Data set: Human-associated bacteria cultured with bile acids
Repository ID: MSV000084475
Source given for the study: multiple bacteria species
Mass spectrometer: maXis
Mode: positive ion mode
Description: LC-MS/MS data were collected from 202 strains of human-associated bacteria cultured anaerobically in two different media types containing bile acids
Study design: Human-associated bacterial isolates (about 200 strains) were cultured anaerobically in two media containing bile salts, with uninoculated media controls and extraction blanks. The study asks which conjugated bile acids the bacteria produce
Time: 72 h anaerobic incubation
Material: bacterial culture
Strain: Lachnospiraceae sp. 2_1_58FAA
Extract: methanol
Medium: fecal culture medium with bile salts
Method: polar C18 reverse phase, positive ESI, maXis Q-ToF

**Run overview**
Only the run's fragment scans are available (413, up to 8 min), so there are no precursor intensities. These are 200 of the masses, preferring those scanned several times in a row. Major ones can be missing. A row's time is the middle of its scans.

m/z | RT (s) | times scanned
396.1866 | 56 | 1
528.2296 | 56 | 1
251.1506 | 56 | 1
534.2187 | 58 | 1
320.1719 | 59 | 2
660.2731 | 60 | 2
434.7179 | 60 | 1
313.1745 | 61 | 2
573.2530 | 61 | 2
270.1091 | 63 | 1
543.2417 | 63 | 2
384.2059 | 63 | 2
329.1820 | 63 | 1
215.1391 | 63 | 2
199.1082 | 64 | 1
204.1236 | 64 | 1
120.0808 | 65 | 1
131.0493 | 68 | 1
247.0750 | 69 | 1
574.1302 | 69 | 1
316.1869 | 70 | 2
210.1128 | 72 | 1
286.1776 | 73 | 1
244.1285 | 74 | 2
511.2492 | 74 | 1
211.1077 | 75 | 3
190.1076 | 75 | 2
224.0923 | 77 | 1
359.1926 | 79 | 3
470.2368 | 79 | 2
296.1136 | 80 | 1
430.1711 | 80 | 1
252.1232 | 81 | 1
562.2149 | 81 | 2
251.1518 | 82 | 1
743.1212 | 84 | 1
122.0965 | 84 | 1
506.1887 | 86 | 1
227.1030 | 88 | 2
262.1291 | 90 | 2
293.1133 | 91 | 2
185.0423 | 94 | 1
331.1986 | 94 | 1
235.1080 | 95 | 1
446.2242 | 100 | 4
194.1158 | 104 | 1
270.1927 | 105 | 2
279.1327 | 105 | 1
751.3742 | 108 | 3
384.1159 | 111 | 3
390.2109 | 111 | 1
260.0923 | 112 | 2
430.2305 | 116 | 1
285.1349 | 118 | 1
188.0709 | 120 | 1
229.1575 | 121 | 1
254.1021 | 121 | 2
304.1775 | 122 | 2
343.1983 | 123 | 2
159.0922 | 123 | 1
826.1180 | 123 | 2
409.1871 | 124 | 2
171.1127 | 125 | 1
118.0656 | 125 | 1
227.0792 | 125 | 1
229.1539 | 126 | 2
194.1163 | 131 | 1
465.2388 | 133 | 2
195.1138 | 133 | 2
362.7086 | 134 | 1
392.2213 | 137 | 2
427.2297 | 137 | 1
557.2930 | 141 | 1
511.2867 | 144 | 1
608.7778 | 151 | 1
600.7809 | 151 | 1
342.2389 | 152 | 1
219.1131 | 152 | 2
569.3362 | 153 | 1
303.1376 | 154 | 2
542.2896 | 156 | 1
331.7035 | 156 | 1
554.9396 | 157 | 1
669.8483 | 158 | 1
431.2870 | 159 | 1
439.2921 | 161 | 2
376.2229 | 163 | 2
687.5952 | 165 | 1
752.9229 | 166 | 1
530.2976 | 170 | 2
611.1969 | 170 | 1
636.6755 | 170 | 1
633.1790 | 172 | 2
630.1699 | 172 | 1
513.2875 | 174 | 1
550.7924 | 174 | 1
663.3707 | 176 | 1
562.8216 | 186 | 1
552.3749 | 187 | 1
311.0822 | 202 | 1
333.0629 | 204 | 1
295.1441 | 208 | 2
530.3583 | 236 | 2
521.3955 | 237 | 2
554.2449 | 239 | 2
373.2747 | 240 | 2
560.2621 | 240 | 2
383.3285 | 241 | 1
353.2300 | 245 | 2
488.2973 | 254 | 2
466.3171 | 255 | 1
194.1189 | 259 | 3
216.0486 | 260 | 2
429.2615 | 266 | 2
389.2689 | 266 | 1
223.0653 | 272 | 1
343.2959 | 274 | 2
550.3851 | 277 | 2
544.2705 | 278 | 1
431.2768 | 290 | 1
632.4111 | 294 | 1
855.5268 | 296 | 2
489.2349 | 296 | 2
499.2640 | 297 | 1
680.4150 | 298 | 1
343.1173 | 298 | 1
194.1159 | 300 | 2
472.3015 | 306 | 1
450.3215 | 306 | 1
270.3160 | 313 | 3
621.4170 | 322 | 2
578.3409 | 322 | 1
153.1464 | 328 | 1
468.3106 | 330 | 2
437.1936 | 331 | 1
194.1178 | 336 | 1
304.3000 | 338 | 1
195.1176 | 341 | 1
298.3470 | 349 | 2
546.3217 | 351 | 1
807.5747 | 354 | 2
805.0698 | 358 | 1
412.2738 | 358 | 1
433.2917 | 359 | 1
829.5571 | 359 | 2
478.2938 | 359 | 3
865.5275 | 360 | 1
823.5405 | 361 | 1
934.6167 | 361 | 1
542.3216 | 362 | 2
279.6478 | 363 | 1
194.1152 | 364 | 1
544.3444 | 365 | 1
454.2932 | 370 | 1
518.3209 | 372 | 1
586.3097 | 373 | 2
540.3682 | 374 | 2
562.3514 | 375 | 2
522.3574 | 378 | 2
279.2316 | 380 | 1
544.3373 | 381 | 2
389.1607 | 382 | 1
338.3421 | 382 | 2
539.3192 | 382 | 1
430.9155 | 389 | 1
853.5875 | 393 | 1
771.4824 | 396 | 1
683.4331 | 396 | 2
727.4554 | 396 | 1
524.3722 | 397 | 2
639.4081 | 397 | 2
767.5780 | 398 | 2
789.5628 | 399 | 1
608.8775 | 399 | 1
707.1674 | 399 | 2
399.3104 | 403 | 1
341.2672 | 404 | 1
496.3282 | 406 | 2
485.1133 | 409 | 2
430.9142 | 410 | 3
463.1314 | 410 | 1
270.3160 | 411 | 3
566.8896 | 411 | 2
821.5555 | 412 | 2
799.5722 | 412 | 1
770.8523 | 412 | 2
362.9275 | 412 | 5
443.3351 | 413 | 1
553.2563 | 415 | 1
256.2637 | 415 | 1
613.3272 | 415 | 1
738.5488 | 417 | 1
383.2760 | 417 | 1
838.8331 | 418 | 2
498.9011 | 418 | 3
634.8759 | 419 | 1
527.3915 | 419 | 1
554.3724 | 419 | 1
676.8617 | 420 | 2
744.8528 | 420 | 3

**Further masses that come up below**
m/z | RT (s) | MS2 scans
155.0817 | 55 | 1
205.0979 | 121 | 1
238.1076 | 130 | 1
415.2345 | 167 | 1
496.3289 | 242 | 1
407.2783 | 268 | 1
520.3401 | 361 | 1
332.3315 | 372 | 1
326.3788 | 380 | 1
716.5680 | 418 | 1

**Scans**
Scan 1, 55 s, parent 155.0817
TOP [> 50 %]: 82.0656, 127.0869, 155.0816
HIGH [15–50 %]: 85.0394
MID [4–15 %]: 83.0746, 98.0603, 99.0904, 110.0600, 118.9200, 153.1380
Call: [M+H]+ of C7H10N2O2; probably Cyclo-prolylglycine, O=C1NCC(=O)N2CCCC12 or a near isomer. Estimated probability 0.79.
Fragment ions:
- 82.0656 = C5H8N+ (C2H3NO2 lost)
- 85.0394 = C3H5N2O+ (C4H6O lost)
- 98.0603 = C5H8NO+ (C2H3NO lost)
- 110.0600 = C6H8NO+ (CH3NO lost)
- 127.0869 = C6H11N2O+ (CO lost)
- 155.0816 = precursor

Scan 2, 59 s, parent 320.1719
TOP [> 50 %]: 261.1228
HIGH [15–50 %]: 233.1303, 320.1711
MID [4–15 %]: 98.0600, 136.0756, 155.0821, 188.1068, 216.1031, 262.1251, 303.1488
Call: Tentatively N=C(N)NCCCC1NC(=O)C(Cc2ccc(O)cc2)NC1=O or a related isomer (C15H21N5O3, [M+H]+). Estimated probability 0.68.
Fragment ions:
- 98.0600 = C5H8NO+
- 136.0756 = C8H10NO+
- 155.0821 = C7H11N2O2+
- 188.1068 = C12H14NO+
- 216.1031 = C13H14NO2+
- 261.1228 = C14H17N2O3+ (CH5N3 lost)
- 320.1711 = precursor

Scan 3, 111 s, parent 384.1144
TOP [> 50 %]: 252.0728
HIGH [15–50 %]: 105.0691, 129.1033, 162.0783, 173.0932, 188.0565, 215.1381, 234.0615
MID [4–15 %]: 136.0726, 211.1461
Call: C14H17N5O8, seen as [M+H]+; assigned to S-N6-succinyladenosine, O=C(O)CC(Nc1ncnc2c1ncn2C1OC(CO)C(O)C1O)C(=O)O. Estimated probability 0.98. Likely class: Purine nucleosides.
Fragment ions:
- 105.0691 = C8H9+
- 136.0726 = C3H10N3O3+
- 162.0783 = C7H8N5+
- 252.0728 = C9H10N5O4+
Possible structures for C14H17N5O8 [M+H]+ (probability):
- 0.98 S-N6-succinyladenosine, O=C(O)CC(Nc1ncnc2c1ncn2C1OC(CO)C(O)C1O)C(=O)O
- 0.02 something else

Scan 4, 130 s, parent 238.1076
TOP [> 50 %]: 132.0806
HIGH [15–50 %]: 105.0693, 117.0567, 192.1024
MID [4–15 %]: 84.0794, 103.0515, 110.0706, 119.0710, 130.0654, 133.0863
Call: Tentatively 2-[(2-methoxyacetyl)amino]-3-phenylpropanoic acid, COCC(=O)NC(Cc1ccccc1)C(=O)O or a related isomer (C12H15NO4, [M+H]+). Estimated probability 0.51. Likely class: Carboxylic acids and derivatives.
Fragment ions:
- 105.0693 = C8H9+
- 117.0567 = C8H7N+•
- 119.0710 = C5H11O3+
- 130.0654 = C9H8N+
- 132.0806 = C9H10N+
- 192.1024 = C11H14NO2+ (CH2O2 lost)
Possible structures for C12H15NO4 [M+H]+ (probability):
- 0.34 2-[(2-methoxyacetyl)amino]-3-phenylpropanoic acid, COCC(=O)NC(Cc1ccccc1)C(=O)O
- 0.05 N-lactoyl-phenylalanine, CC(O)C(=O)NC(Cc1ccccc1)C(=O)O
- 0.61 something else

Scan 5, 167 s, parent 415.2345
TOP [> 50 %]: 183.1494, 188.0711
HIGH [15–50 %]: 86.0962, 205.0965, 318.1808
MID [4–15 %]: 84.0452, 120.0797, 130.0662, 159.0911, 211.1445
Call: Tentatively CC(C)CC(NC(=O)C1CCCN1)C(=O)NC(Cc1c[nH]c2ccccc12)C(=O)O or a related isomer (C22H30N4O4, [M+H]+). Estimated probability 0.52.
Fragment ions:
- 84.0452 = C4H6NO+
- 86.0962 = C5H12N+
- 159.0911 = C10H11N2+
- 183.1494 = C10H19N2O+
- 188.0711 = C11H10NO2+
- 205.0965 = C11H13N2O2+
- 211.1445 = C11H19N2O2+
- 318.1808 = C17H24N3O3+ (C5H7NO lost)
Possible structures for C22H30N4O4 [M+H]+ (probability):
- 0.27 CC(C)CC(NC(=O)C1CCCN1)C(=O)NC(Cc1c[nH]c2ccccc12)C(=O)O
- 0.20 CCC(C)C(NC(=O)C1CCCN1)C(=O)NC(Cc1c[nH]c2ccccc12)C(=O)O
- 0.53 something else

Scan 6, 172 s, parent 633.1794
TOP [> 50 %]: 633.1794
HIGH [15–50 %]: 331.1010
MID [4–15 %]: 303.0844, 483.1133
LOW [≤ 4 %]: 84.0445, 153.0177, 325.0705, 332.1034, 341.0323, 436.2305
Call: Hesperidin, COc1ccc(C2CC(=O)c3c(O)cc(OC4OC(COC5OC(C)C(O)C(O)C5O)C(O)C(O)C4O)cc3O2)cc1O or a close isomer (C28H34O15, [M+Na]+). Estimated probability 0.98.
Fragment ions:
- 153.0177 = C7H5O4+
- 303.0844 = C14H16NaO6+
- 325.0705 = C18H13O6+
- 341.0323 = C8H14NaO13+
- 633.1794 = precursor
Possible structures for C28H34O15 [M+Na]+ (probability):
- 0.48 Hesperidin, COc1ccc(C2CC(=O)c3c(O)cc(OC4OC(COC5OC(C)C(O)C(O)C5O)C(O)C(O)C4O)cc3O2)cc1O
- 0.06 Neohesperidin, COc1ccc(C2CC(=O)c3c(O)cc(OC4OC(CO)C(O)C(O)C4OC4OC(C)C(O)C(O)C4O)cc3O2)cc1O
- 0.06 COc1cc(C2CC(=O)c3c(O)cc(OC4OC(CO)C(O)C(O)C4OC4OC(C)C(O)C(O)C4O)cc3O2)ccc1O
- 0.05 Clematin, COc1cc(C2CC(=O)c3c(O)cc(OC4OC(COC5OC(C)C(O)C(O)C5O)C(O)C(O)C4O)cc3O2)ccc1O
- 0.03 COc1ccc(C2CC(=O)c3c(O)cc(OC4OC(CO)C(OC5OC(C)C(O)C(O)C5O)C(O)C4O)cc3O2)cc1O
- 0.32 something else

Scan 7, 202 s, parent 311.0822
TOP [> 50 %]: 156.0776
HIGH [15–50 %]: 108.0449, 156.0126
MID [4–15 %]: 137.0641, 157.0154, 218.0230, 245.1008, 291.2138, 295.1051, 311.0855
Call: [M+H]+ of C12H14N4O4S; best candidate, uncertain: Sulfadimethoxine, COc1cc(NS(=O)(=O)c2ccc(N)cc2)nc(OC)n1. Estimated probability 0.56. Likely class: Benzene and substituted derivatives.
Fragment ions:
- 108.0449 = C6H6NO+
- 156.0776 = C6H10N3O2+
- 218.0230 = C6H8N3O4S+ (C6H7N lost)
Possible structures for C12H14N4O4S [M+H]+ (probability):
- 0.56 Sulfadimethoxine, COc1cc(NS(=O)(=O)c2ccc(N)cc2)nc(OC)n1
- 0.07 Sulfadoxine, COc1ncnc(NS(=O)(=O)c2ccc(N)cc2)c1OC
- 0.06 sulphamoprine, COc1cc(OC)nc(NS(=O)(=O)c2ccc(N)cc2)n1
- 0.31 something else

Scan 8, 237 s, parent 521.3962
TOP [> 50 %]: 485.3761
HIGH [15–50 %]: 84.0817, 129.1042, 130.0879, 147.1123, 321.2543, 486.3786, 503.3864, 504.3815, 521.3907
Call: Lys-DCA, CC(CCC(=O)NC(CCCCN)C(=O)O)C1CCC2C3CCC4CC(O)CCC4(C)C3CC(O)C12C or a close isomer (C30H52N2O5, [M+H]+). Estimated probability 0.91. Likely class: Steroids and steroid derivatives.
Fragment ions:
- 84.0817 = C5H10N+
- 147.1123 = C6H15N2O2+
- 321.2543 = C19H33N2O2+
- 485.3761 = C30H49N2O3+ (2 H2O lost)
- 503.3864 = C30H51N2O4+ (H2O lost)
- 521.3907 = precursor
Possible structures for C30H52N2O5 [M+H]+ (probability):
- 0.14 Lys-DCA, CC(CCC(=O)NC(CCCCN)C(=O)O)C1CCC2C3CCC4CC(O)CCC4(C)C3CC(O)C12C
- 0.03 CC(CCC(=O)NCCCCC(N)C(=O)O)C1CCC2C3CCC4CC(O)CCC4(C)C3CC(O)C12C
- 0.83 something else

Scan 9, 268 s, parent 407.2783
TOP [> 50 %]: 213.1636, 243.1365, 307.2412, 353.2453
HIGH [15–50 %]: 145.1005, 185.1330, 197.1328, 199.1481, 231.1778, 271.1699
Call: [M+H]+ of C24H38O5, probably 3-alpha-7-beta-12-keto, CC(CCC(=O)O)C1CCC2C3C(O)CC4CC(O)CCC4(C)C3CC(=O)C12C.

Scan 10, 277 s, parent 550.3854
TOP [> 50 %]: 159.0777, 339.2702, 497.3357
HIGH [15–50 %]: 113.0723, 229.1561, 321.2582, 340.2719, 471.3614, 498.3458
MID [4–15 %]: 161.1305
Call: Citrulline-DCA, CC(CCC(=O)NC(CCCNC(N)=O)C(=O)O)C1CCC2C3CCC4CC(O)CCC4(C)C3CC(O)C12C or a close isomer (C30H51N3O6, [M+H]+). Estimated probability 0.92. Likely class: Steroids and steroid derivatives.
Fragment ions:
- 229.1561 = C11H21N2O3+
- 339.2702 = C24H35O+
- 497.3357 = C30H45N2O4+ (2 H2O + NH3 lost)
- 498.3458 = C30H46N2O4+•
Possible structures for C30H51N3O6 [M+H]+ (probability):
- 0.22 Citrulline-DCA, CC(CCC(=O)NC(CCCNC(N)=O)C(=O)O)C1CCC2C3CCC4CC(O)CCC4(C)C3CC(O)C12C
- 0.04 Citrulline-UDCA, CC(CCC(=O)NC(CCCNC(N)=O)C(=O)O)C1CCC2C3C(O)CC4CC(O)CCC4(C)C3CCC12C
- 0.74 something else

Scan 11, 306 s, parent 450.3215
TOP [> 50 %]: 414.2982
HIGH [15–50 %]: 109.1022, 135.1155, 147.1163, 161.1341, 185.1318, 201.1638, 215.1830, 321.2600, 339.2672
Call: [M+H]+ of C26H43NO5; best candidate, uncertain: glycodeoxycholic acid, CC(CCC(=O)NCC(=O)O)C1CCC2C3CCC4CC(O)CCC4(C)C3CC(O)C12C.

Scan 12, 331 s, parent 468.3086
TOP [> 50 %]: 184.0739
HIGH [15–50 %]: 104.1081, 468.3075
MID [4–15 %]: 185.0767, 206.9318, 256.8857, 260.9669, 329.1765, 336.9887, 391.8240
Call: Fragments are those of a lysophosphatidylcholine. Mass fits LPC 14:0, C22H46NO7P, as [M+H]+.
Fragment ions:
- 184.0739 = C5H15NO4P+
- 468.3075 = precursor

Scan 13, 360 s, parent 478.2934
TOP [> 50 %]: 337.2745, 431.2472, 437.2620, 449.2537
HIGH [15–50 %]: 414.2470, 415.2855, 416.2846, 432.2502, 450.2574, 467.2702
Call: Fragments are those of a lysophosphatidylethanolamine. Mass fits LPE 18:2, C23H44NO7P, as [M+H]+. Double-bond position and branching are not determined.
Fragment ions:
- 337.2745 = C21H37O3+

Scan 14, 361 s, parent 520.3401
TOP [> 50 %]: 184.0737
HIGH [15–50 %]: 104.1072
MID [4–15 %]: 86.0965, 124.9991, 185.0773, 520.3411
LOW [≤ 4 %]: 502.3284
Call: Fragments are those of a lysophosphatidylcholine. Mass fits LPC 18:2, C26H50NO7P, as [M+H]+.
Fragment ions:
- 86.0965 = C5H12N+
- 104.1072 = C5H14NO+
- 124.9991 = C2H6O4P+
- 184.0737 = C5H15NO4P+
- 520.3411 = precursor

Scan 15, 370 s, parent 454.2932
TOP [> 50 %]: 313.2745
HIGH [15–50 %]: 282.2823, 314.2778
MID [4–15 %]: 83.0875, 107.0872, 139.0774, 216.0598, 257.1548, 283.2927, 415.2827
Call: Lipid: LPE 16:0 (C21H44NO7P, [M+H]+).
Fragment ions:
- 313.2745 = C19H37O3+
- 415.2827 = C19H44O7P+ (C2HN lost)

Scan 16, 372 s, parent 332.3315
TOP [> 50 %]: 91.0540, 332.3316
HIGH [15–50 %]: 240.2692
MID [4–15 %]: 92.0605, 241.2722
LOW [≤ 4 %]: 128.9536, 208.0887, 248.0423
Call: [M]+ of C23H42N; probably Benzyl-dimethyl-tetradecylammonium, CCCCCCCCCCCCCC[N+](C)(C)Cc1ccccc1 or a near isomer. Estimated probability 0.83. Likely class: Benzene and substituted derivatives. This scan alone may not settle the call.
Fragment ions:
- 91.0540 = C7H7+
- 240.2692 = C16H34N+ (C7H8 lost)
- 332.3316 = precursor
Possible structures for C23H42N [M]+ (probability):
- 0.35 Benzyl-dimethyl-tetradecylammonium, CCCCCCCCCCCCCC[N+](C)(C)Cc1ccccc1
- 0.03 benzyl-dodecyl-methyl-propylazanium, CCCCCCCCCCCC[N+](C)(CCC)Cc1ccccc1
- 0.62 something else

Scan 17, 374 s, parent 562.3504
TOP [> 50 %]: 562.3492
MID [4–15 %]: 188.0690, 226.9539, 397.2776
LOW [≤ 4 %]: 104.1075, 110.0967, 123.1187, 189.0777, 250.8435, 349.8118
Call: Tentatively Phe-DCA, CC(CCC(=O)NC(Cc1ccccc1)C(=O)O)C1CCC2C3CCC4CC(O)CCC4(C)C3CC(O)C12C or a related isomer (C33H49NO5, [M+Na]+).

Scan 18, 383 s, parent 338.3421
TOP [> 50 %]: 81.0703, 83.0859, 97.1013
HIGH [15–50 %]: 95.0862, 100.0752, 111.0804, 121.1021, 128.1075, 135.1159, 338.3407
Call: Level 3: C22H43NO | [M+H]+ | FA 22:1 amide or isomer.
Fragment ions:
- 81.0703 = C6H9+
- 83.0859 = C6H11+
- 95.0862 = C7H11+
- 97.1013 = C7H13+
- 100.0752 = C5H10NO+
- 111.0804 = C7H11O+
- 121.1021 = C9H13+
- 128.1075 = C7H14NO+
- 338.3407 = precursor

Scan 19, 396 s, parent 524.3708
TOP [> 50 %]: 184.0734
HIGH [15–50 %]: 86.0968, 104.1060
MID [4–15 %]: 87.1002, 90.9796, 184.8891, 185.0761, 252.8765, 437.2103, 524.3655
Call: Level 3: LPC 18:0 | C26H54NO7P | [M+H]+.
Fragment ions:
- 86.0968 = C5H12N+
- 104.1060 = C5H14NO+
- 184.0734 = C5H15NO4P+
- 524.3655 = precursor

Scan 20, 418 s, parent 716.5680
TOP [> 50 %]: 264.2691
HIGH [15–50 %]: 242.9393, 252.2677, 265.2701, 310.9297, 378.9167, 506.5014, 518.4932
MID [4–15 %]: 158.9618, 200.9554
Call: Probably HexCer 34:1;O3, C40H77NO9, as [M+H]+. Estimated probability 0.74.
Fragment ions:
- 252.2677 = C17H34N+
- 264.2691 = C18H34N+
- 518.4932 = C34H64NO2+

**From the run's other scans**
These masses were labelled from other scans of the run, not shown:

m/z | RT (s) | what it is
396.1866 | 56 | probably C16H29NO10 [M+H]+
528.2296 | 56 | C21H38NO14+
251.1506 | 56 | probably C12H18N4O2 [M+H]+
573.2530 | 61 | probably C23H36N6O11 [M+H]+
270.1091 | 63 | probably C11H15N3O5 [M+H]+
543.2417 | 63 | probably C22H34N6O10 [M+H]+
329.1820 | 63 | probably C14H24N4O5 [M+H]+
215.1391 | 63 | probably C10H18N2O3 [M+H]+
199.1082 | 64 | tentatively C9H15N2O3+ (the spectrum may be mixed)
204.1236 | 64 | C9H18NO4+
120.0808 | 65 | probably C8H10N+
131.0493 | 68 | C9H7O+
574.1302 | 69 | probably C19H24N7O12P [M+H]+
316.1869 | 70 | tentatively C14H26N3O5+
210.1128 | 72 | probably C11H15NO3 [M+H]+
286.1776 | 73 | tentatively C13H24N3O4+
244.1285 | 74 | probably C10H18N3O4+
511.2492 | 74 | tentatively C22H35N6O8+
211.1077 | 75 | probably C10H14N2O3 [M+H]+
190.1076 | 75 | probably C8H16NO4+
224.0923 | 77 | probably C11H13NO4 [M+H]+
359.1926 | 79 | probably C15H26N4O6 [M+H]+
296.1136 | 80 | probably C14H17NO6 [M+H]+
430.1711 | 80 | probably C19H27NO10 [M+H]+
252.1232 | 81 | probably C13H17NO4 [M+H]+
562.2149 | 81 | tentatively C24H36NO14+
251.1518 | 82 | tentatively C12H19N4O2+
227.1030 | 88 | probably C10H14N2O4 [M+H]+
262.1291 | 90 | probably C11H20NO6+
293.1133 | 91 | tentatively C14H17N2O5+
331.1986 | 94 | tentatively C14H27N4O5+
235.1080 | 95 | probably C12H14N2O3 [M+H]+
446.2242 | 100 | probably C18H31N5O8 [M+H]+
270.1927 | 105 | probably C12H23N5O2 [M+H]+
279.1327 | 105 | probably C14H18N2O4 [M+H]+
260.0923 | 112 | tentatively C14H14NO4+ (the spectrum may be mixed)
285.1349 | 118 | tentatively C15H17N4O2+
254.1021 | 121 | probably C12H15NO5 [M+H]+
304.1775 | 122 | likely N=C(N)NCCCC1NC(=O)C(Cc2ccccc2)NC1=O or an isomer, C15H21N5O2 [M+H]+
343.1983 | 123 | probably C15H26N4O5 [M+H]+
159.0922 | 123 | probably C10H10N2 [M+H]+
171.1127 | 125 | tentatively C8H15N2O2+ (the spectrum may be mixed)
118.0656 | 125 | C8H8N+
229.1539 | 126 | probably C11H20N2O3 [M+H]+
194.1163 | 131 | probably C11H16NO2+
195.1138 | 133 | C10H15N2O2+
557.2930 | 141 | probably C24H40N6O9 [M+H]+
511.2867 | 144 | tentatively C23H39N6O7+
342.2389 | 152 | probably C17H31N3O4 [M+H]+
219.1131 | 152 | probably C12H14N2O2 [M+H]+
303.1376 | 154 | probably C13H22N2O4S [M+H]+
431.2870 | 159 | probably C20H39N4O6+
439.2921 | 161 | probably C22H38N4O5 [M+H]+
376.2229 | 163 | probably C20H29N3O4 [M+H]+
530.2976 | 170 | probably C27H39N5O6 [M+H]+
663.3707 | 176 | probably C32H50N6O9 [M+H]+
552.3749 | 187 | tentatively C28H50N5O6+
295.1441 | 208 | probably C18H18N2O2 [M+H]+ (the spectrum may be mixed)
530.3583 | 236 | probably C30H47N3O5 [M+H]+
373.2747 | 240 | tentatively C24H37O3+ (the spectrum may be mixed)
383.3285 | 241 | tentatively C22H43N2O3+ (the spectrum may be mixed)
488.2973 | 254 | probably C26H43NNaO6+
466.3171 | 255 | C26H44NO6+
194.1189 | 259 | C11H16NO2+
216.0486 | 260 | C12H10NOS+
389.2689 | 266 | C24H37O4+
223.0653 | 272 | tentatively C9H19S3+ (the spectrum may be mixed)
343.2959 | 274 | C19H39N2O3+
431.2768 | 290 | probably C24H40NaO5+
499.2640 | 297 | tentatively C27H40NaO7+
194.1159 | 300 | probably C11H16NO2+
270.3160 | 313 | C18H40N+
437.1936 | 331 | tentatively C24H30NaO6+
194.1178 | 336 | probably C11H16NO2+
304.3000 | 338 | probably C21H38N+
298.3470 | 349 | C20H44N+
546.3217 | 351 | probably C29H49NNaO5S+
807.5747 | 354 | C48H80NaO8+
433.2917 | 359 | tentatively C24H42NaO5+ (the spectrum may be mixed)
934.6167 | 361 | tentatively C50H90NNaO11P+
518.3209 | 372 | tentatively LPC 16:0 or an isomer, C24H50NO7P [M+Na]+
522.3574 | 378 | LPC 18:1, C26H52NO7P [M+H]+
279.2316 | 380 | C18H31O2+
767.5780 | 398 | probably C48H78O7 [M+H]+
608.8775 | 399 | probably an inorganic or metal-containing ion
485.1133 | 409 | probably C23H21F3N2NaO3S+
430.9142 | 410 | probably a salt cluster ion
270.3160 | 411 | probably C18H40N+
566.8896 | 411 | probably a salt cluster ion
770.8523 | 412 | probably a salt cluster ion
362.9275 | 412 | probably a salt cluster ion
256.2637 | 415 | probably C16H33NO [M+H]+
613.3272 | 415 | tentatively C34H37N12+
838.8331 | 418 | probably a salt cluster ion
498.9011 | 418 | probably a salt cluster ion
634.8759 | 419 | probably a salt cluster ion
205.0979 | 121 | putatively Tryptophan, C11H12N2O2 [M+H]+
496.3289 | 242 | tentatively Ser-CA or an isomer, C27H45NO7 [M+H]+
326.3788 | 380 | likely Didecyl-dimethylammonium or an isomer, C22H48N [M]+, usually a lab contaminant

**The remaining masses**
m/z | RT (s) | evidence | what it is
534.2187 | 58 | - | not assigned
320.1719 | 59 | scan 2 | tentatively N=C(N)NCCCC1NC(=O)C(Cc2ccc(O)cc2)NC1=O or an isomer, C15H21N5O3 [M+H]+
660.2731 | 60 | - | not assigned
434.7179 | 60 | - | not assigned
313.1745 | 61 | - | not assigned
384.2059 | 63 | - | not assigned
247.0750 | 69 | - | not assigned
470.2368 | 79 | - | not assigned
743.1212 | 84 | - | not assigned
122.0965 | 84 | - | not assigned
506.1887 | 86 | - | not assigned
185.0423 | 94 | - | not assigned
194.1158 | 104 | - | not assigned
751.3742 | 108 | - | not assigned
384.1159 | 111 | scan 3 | S-N6-succinyladenosine, C14H17N5O8 [M+H]+
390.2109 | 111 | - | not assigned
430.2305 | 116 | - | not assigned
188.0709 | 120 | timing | probably [M+H-NH3]+ of the molecule that gives 205.0979 (putatively Tryptophan)
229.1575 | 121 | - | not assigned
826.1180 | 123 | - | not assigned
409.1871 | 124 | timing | probably [2M+H]+ of the molecule that gives 205.0979 (putatively Tryptophan)
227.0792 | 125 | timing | probably [M+Na]+ of the molecule that gives 205.0979 (putatively Tryptophan)
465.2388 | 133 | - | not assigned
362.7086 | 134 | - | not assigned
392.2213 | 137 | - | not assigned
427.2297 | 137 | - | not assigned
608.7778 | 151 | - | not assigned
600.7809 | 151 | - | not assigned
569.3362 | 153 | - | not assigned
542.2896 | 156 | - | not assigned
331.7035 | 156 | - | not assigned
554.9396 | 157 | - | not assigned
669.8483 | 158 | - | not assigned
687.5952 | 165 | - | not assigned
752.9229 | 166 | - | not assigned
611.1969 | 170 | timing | probably [M+H]+ of the molecule that gives 633.1790 (Hesperidin or an isomer)
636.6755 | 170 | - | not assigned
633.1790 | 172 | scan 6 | Hesperidin or an isomer, C28H34O15 [M+Na]+
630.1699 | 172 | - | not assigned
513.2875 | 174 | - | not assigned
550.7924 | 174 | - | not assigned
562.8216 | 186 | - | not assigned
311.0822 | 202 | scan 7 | tentatively Sulfadimethoxine, C12H14N4O4S [M+H]+, often an added standard
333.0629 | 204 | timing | probably [M+Na]+ of the molecule that gives 311.0822 (tentatively Sulfadimethoxine), often an added standard
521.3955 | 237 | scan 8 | Lys-DCA or an isomer, C30H52N2O5 [M+H]+
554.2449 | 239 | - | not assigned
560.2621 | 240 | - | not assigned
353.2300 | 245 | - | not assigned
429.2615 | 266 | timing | probably [M+Na]+ of the molecule that gives 407.2783 (likely 3-alpha-7-beta-12-keto)
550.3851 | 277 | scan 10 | Citrulline-DCA or an isomer, C30H51N3O6 [M+H]+
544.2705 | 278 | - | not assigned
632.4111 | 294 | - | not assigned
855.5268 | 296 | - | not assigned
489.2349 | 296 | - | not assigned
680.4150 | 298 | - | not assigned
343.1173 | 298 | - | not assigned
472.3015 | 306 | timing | probably [M+Na]+ of the molecule that gives 450.3215 (tentatively glycodeoxycholic acid)
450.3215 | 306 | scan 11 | tentatively glycodeoxycholic acid, C26H43NO5 [M+H]+
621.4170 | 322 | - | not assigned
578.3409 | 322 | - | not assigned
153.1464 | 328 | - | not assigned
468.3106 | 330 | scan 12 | LPC 14:0, C22H46NO7P [M+H]+
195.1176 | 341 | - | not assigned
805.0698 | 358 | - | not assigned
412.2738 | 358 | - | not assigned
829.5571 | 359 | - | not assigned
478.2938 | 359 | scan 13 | LPE 18:2, C23H44NO7P [M+H]+
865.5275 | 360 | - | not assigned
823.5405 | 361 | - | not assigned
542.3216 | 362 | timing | probably [M+Na]+ of the molecule that gives 520.3401 (LPC 18:2)
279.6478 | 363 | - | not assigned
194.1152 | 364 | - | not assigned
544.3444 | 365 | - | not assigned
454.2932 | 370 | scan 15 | LPE 16:0, C21H44NO7P [M+H]+
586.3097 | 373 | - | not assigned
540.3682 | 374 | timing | probably [M+H]+ of the molecule that gives 562.3514 (tentatively Phe-DCA or an isomer)
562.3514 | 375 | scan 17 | tentatively Phe-DCA or an isomer, C33H49NO5 [M+Na]+
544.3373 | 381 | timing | probably [M+Na]+ of the molecule that gives 522.3574 (LPC 18:1)
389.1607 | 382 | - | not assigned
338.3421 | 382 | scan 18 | tentatively FA 22:1 amide or an isomer, C22H43NO [M+H]+, usually a lab contaminant
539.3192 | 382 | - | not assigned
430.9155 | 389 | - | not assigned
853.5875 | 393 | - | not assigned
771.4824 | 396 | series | likely an ethoxylated polymer, in a series 44.026 Da apart in neutral mass
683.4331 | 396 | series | likely an ethoxylated polymer, in a series 44.026 Da apart in neutral mass
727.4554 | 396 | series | likely an ethoxylated polymer, in a series 44.026 Da apart in neutral mass
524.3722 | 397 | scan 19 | LPC 18:0, C26H54NO7P [M+H]+
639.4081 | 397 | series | likely an ethoxylated polymer, in a series 44.026 Da apart in neutral mass
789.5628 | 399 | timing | probably [M+Na]+ of the molecule that gives 767.5780 (C48H78O7)
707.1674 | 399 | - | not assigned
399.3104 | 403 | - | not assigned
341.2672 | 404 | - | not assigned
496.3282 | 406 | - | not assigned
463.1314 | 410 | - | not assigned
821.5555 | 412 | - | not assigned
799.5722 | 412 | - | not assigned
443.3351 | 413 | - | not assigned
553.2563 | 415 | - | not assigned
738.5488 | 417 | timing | probably [M+Na]+ of the molecule that gives 716.5680 (likely HexCer 34:1;O3)
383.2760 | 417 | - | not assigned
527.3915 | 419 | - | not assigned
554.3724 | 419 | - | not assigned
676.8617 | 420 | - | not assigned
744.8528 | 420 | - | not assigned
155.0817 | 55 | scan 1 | likely Cyclo-prolylglycine or an isomer, C7H10N2O2 [M+H]+
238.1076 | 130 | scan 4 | tentatively 2-[(2-methoxyacetyl)amino]-3-phenylpropanoic acid or an isomer, C12H15NO4 [M+H]+
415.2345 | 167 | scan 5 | tentatively CC(C)CC(NC(=O)C1CCCN1)C(=O)NC(Cc1c[nH]c2ccccc12)C(=O)O or an isomer, C22H30N4O4 [M+H]+
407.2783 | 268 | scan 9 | likely 3-alpha-7-beta-12-keto, C24H38O5 [M+H]+
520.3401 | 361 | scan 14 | LPC 18:2, C26H50NO7P [M+H]+
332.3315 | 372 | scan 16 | likely Benzyl-dimethyl-tetradecylammonium or an isomer, C23H42N [M]+, usually a lab contaminant
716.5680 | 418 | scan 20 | likely HexCer 34:1;O3, C40H77NO9 [M+H]+

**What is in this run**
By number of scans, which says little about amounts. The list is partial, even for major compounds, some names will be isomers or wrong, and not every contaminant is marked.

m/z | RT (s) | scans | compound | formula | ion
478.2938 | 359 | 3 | LPE 18:2 | C23H44NO7P | [M+H]+
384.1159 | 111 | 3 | S-N6-succinyladenosine | C14H17N5O8 | [M+H]+
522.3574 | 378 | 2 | LPC 18:1 | C26H52NO7P | [M+H]+
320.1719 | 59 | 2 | tentatively N=C(N)NCCCC1NC(=O)C(Cc2ccc(O)cc2)NC1=O or an isomer | C15H21N5O3 | [M+H]+
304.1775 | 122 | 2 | likely N=C(N)NCCCC1NC(=O)C(Cc2ccccc2)NC1=O or an isomer | C15H21N5O2 | [M+H]+
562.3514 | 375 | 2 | tentatively Phe-DCA or an isomer | C33H49NO5 | [M+Na]+
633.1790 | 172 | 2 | Hesperidin or an isomer | C28H34O15 | [M+Na]+
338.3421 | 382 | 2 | tentatively FA 22:1 amide or an isomer, usually a lab contaminant | C22H43NO | [M+H]+
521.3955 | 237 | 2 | Lys-DCA or an isomer | C30H52N2O5 | [M+H]+
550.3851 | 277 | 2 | Citrulline-DCA or an isomer | C30H51N3O6 | [M+H]+
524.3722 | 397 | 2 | LPC 18:0 | C26H54NO7P | [M+H]+
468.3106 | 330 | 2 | LPC 14:0 | C22H46NO7P | [M+H]+
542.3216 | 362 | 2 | LPC 18:2 | C26H50NO7P | probably [M+Na]+
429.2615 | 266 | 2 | likely 3-alpha-7-beta-12-keto | C24H38O5 | probably [M+Na]+
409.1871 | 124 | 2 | putatively Tryptophan | C11H12N2O2 | probably [2M+H]+
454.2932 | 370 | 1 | LPE 16:0 | C21H44NO7P | [M+H]+
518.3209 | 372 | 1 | tentatively LPC 16:0 or an isomer | C24H50NO7P | [M+Na]+
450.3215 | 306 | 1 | tentatively glycodeoxycholic acid | C26H43NO5 | [M+H]+
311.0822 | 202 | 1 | tentatively Sulfadimethoxine, often an added standard | C12H14N4O4S | [M+H]+
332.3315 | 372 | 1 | likely Benzyl-dimethyl-tetradecylammonium or an isomer, usually a lab contaminant | C23H42N | [M]+
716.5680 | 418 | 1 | likely HexCer 34:1;O3 | C40H77NO9 | [M+H]+
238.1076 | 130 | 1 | tentatively 2-[(2-methoxyacetyl)amino]-3-phenylpropanoic acid or an isomer | C12H15NO4 | [M+H]+
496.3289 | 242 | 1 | tentatively Ser-CA or an isomer | C27H45NO7 | [M+H]+
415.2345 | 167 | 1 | tentatively CC(C)CC(NC(=O)C1CCCN1)C(=O)NC(Cc1c[nH]c2ccccc12)C(=O)O or an isomer | C22H30N4O4 | [M+H]+
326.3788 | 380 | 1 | likely Didecyl-dimethylammonium or an isomer, usually a lab contaminant | C22H48N | [M]+
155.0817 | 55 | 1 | likely Cyclo-prolylglycine or an isomer | C7H10N2O2 | [M+H]+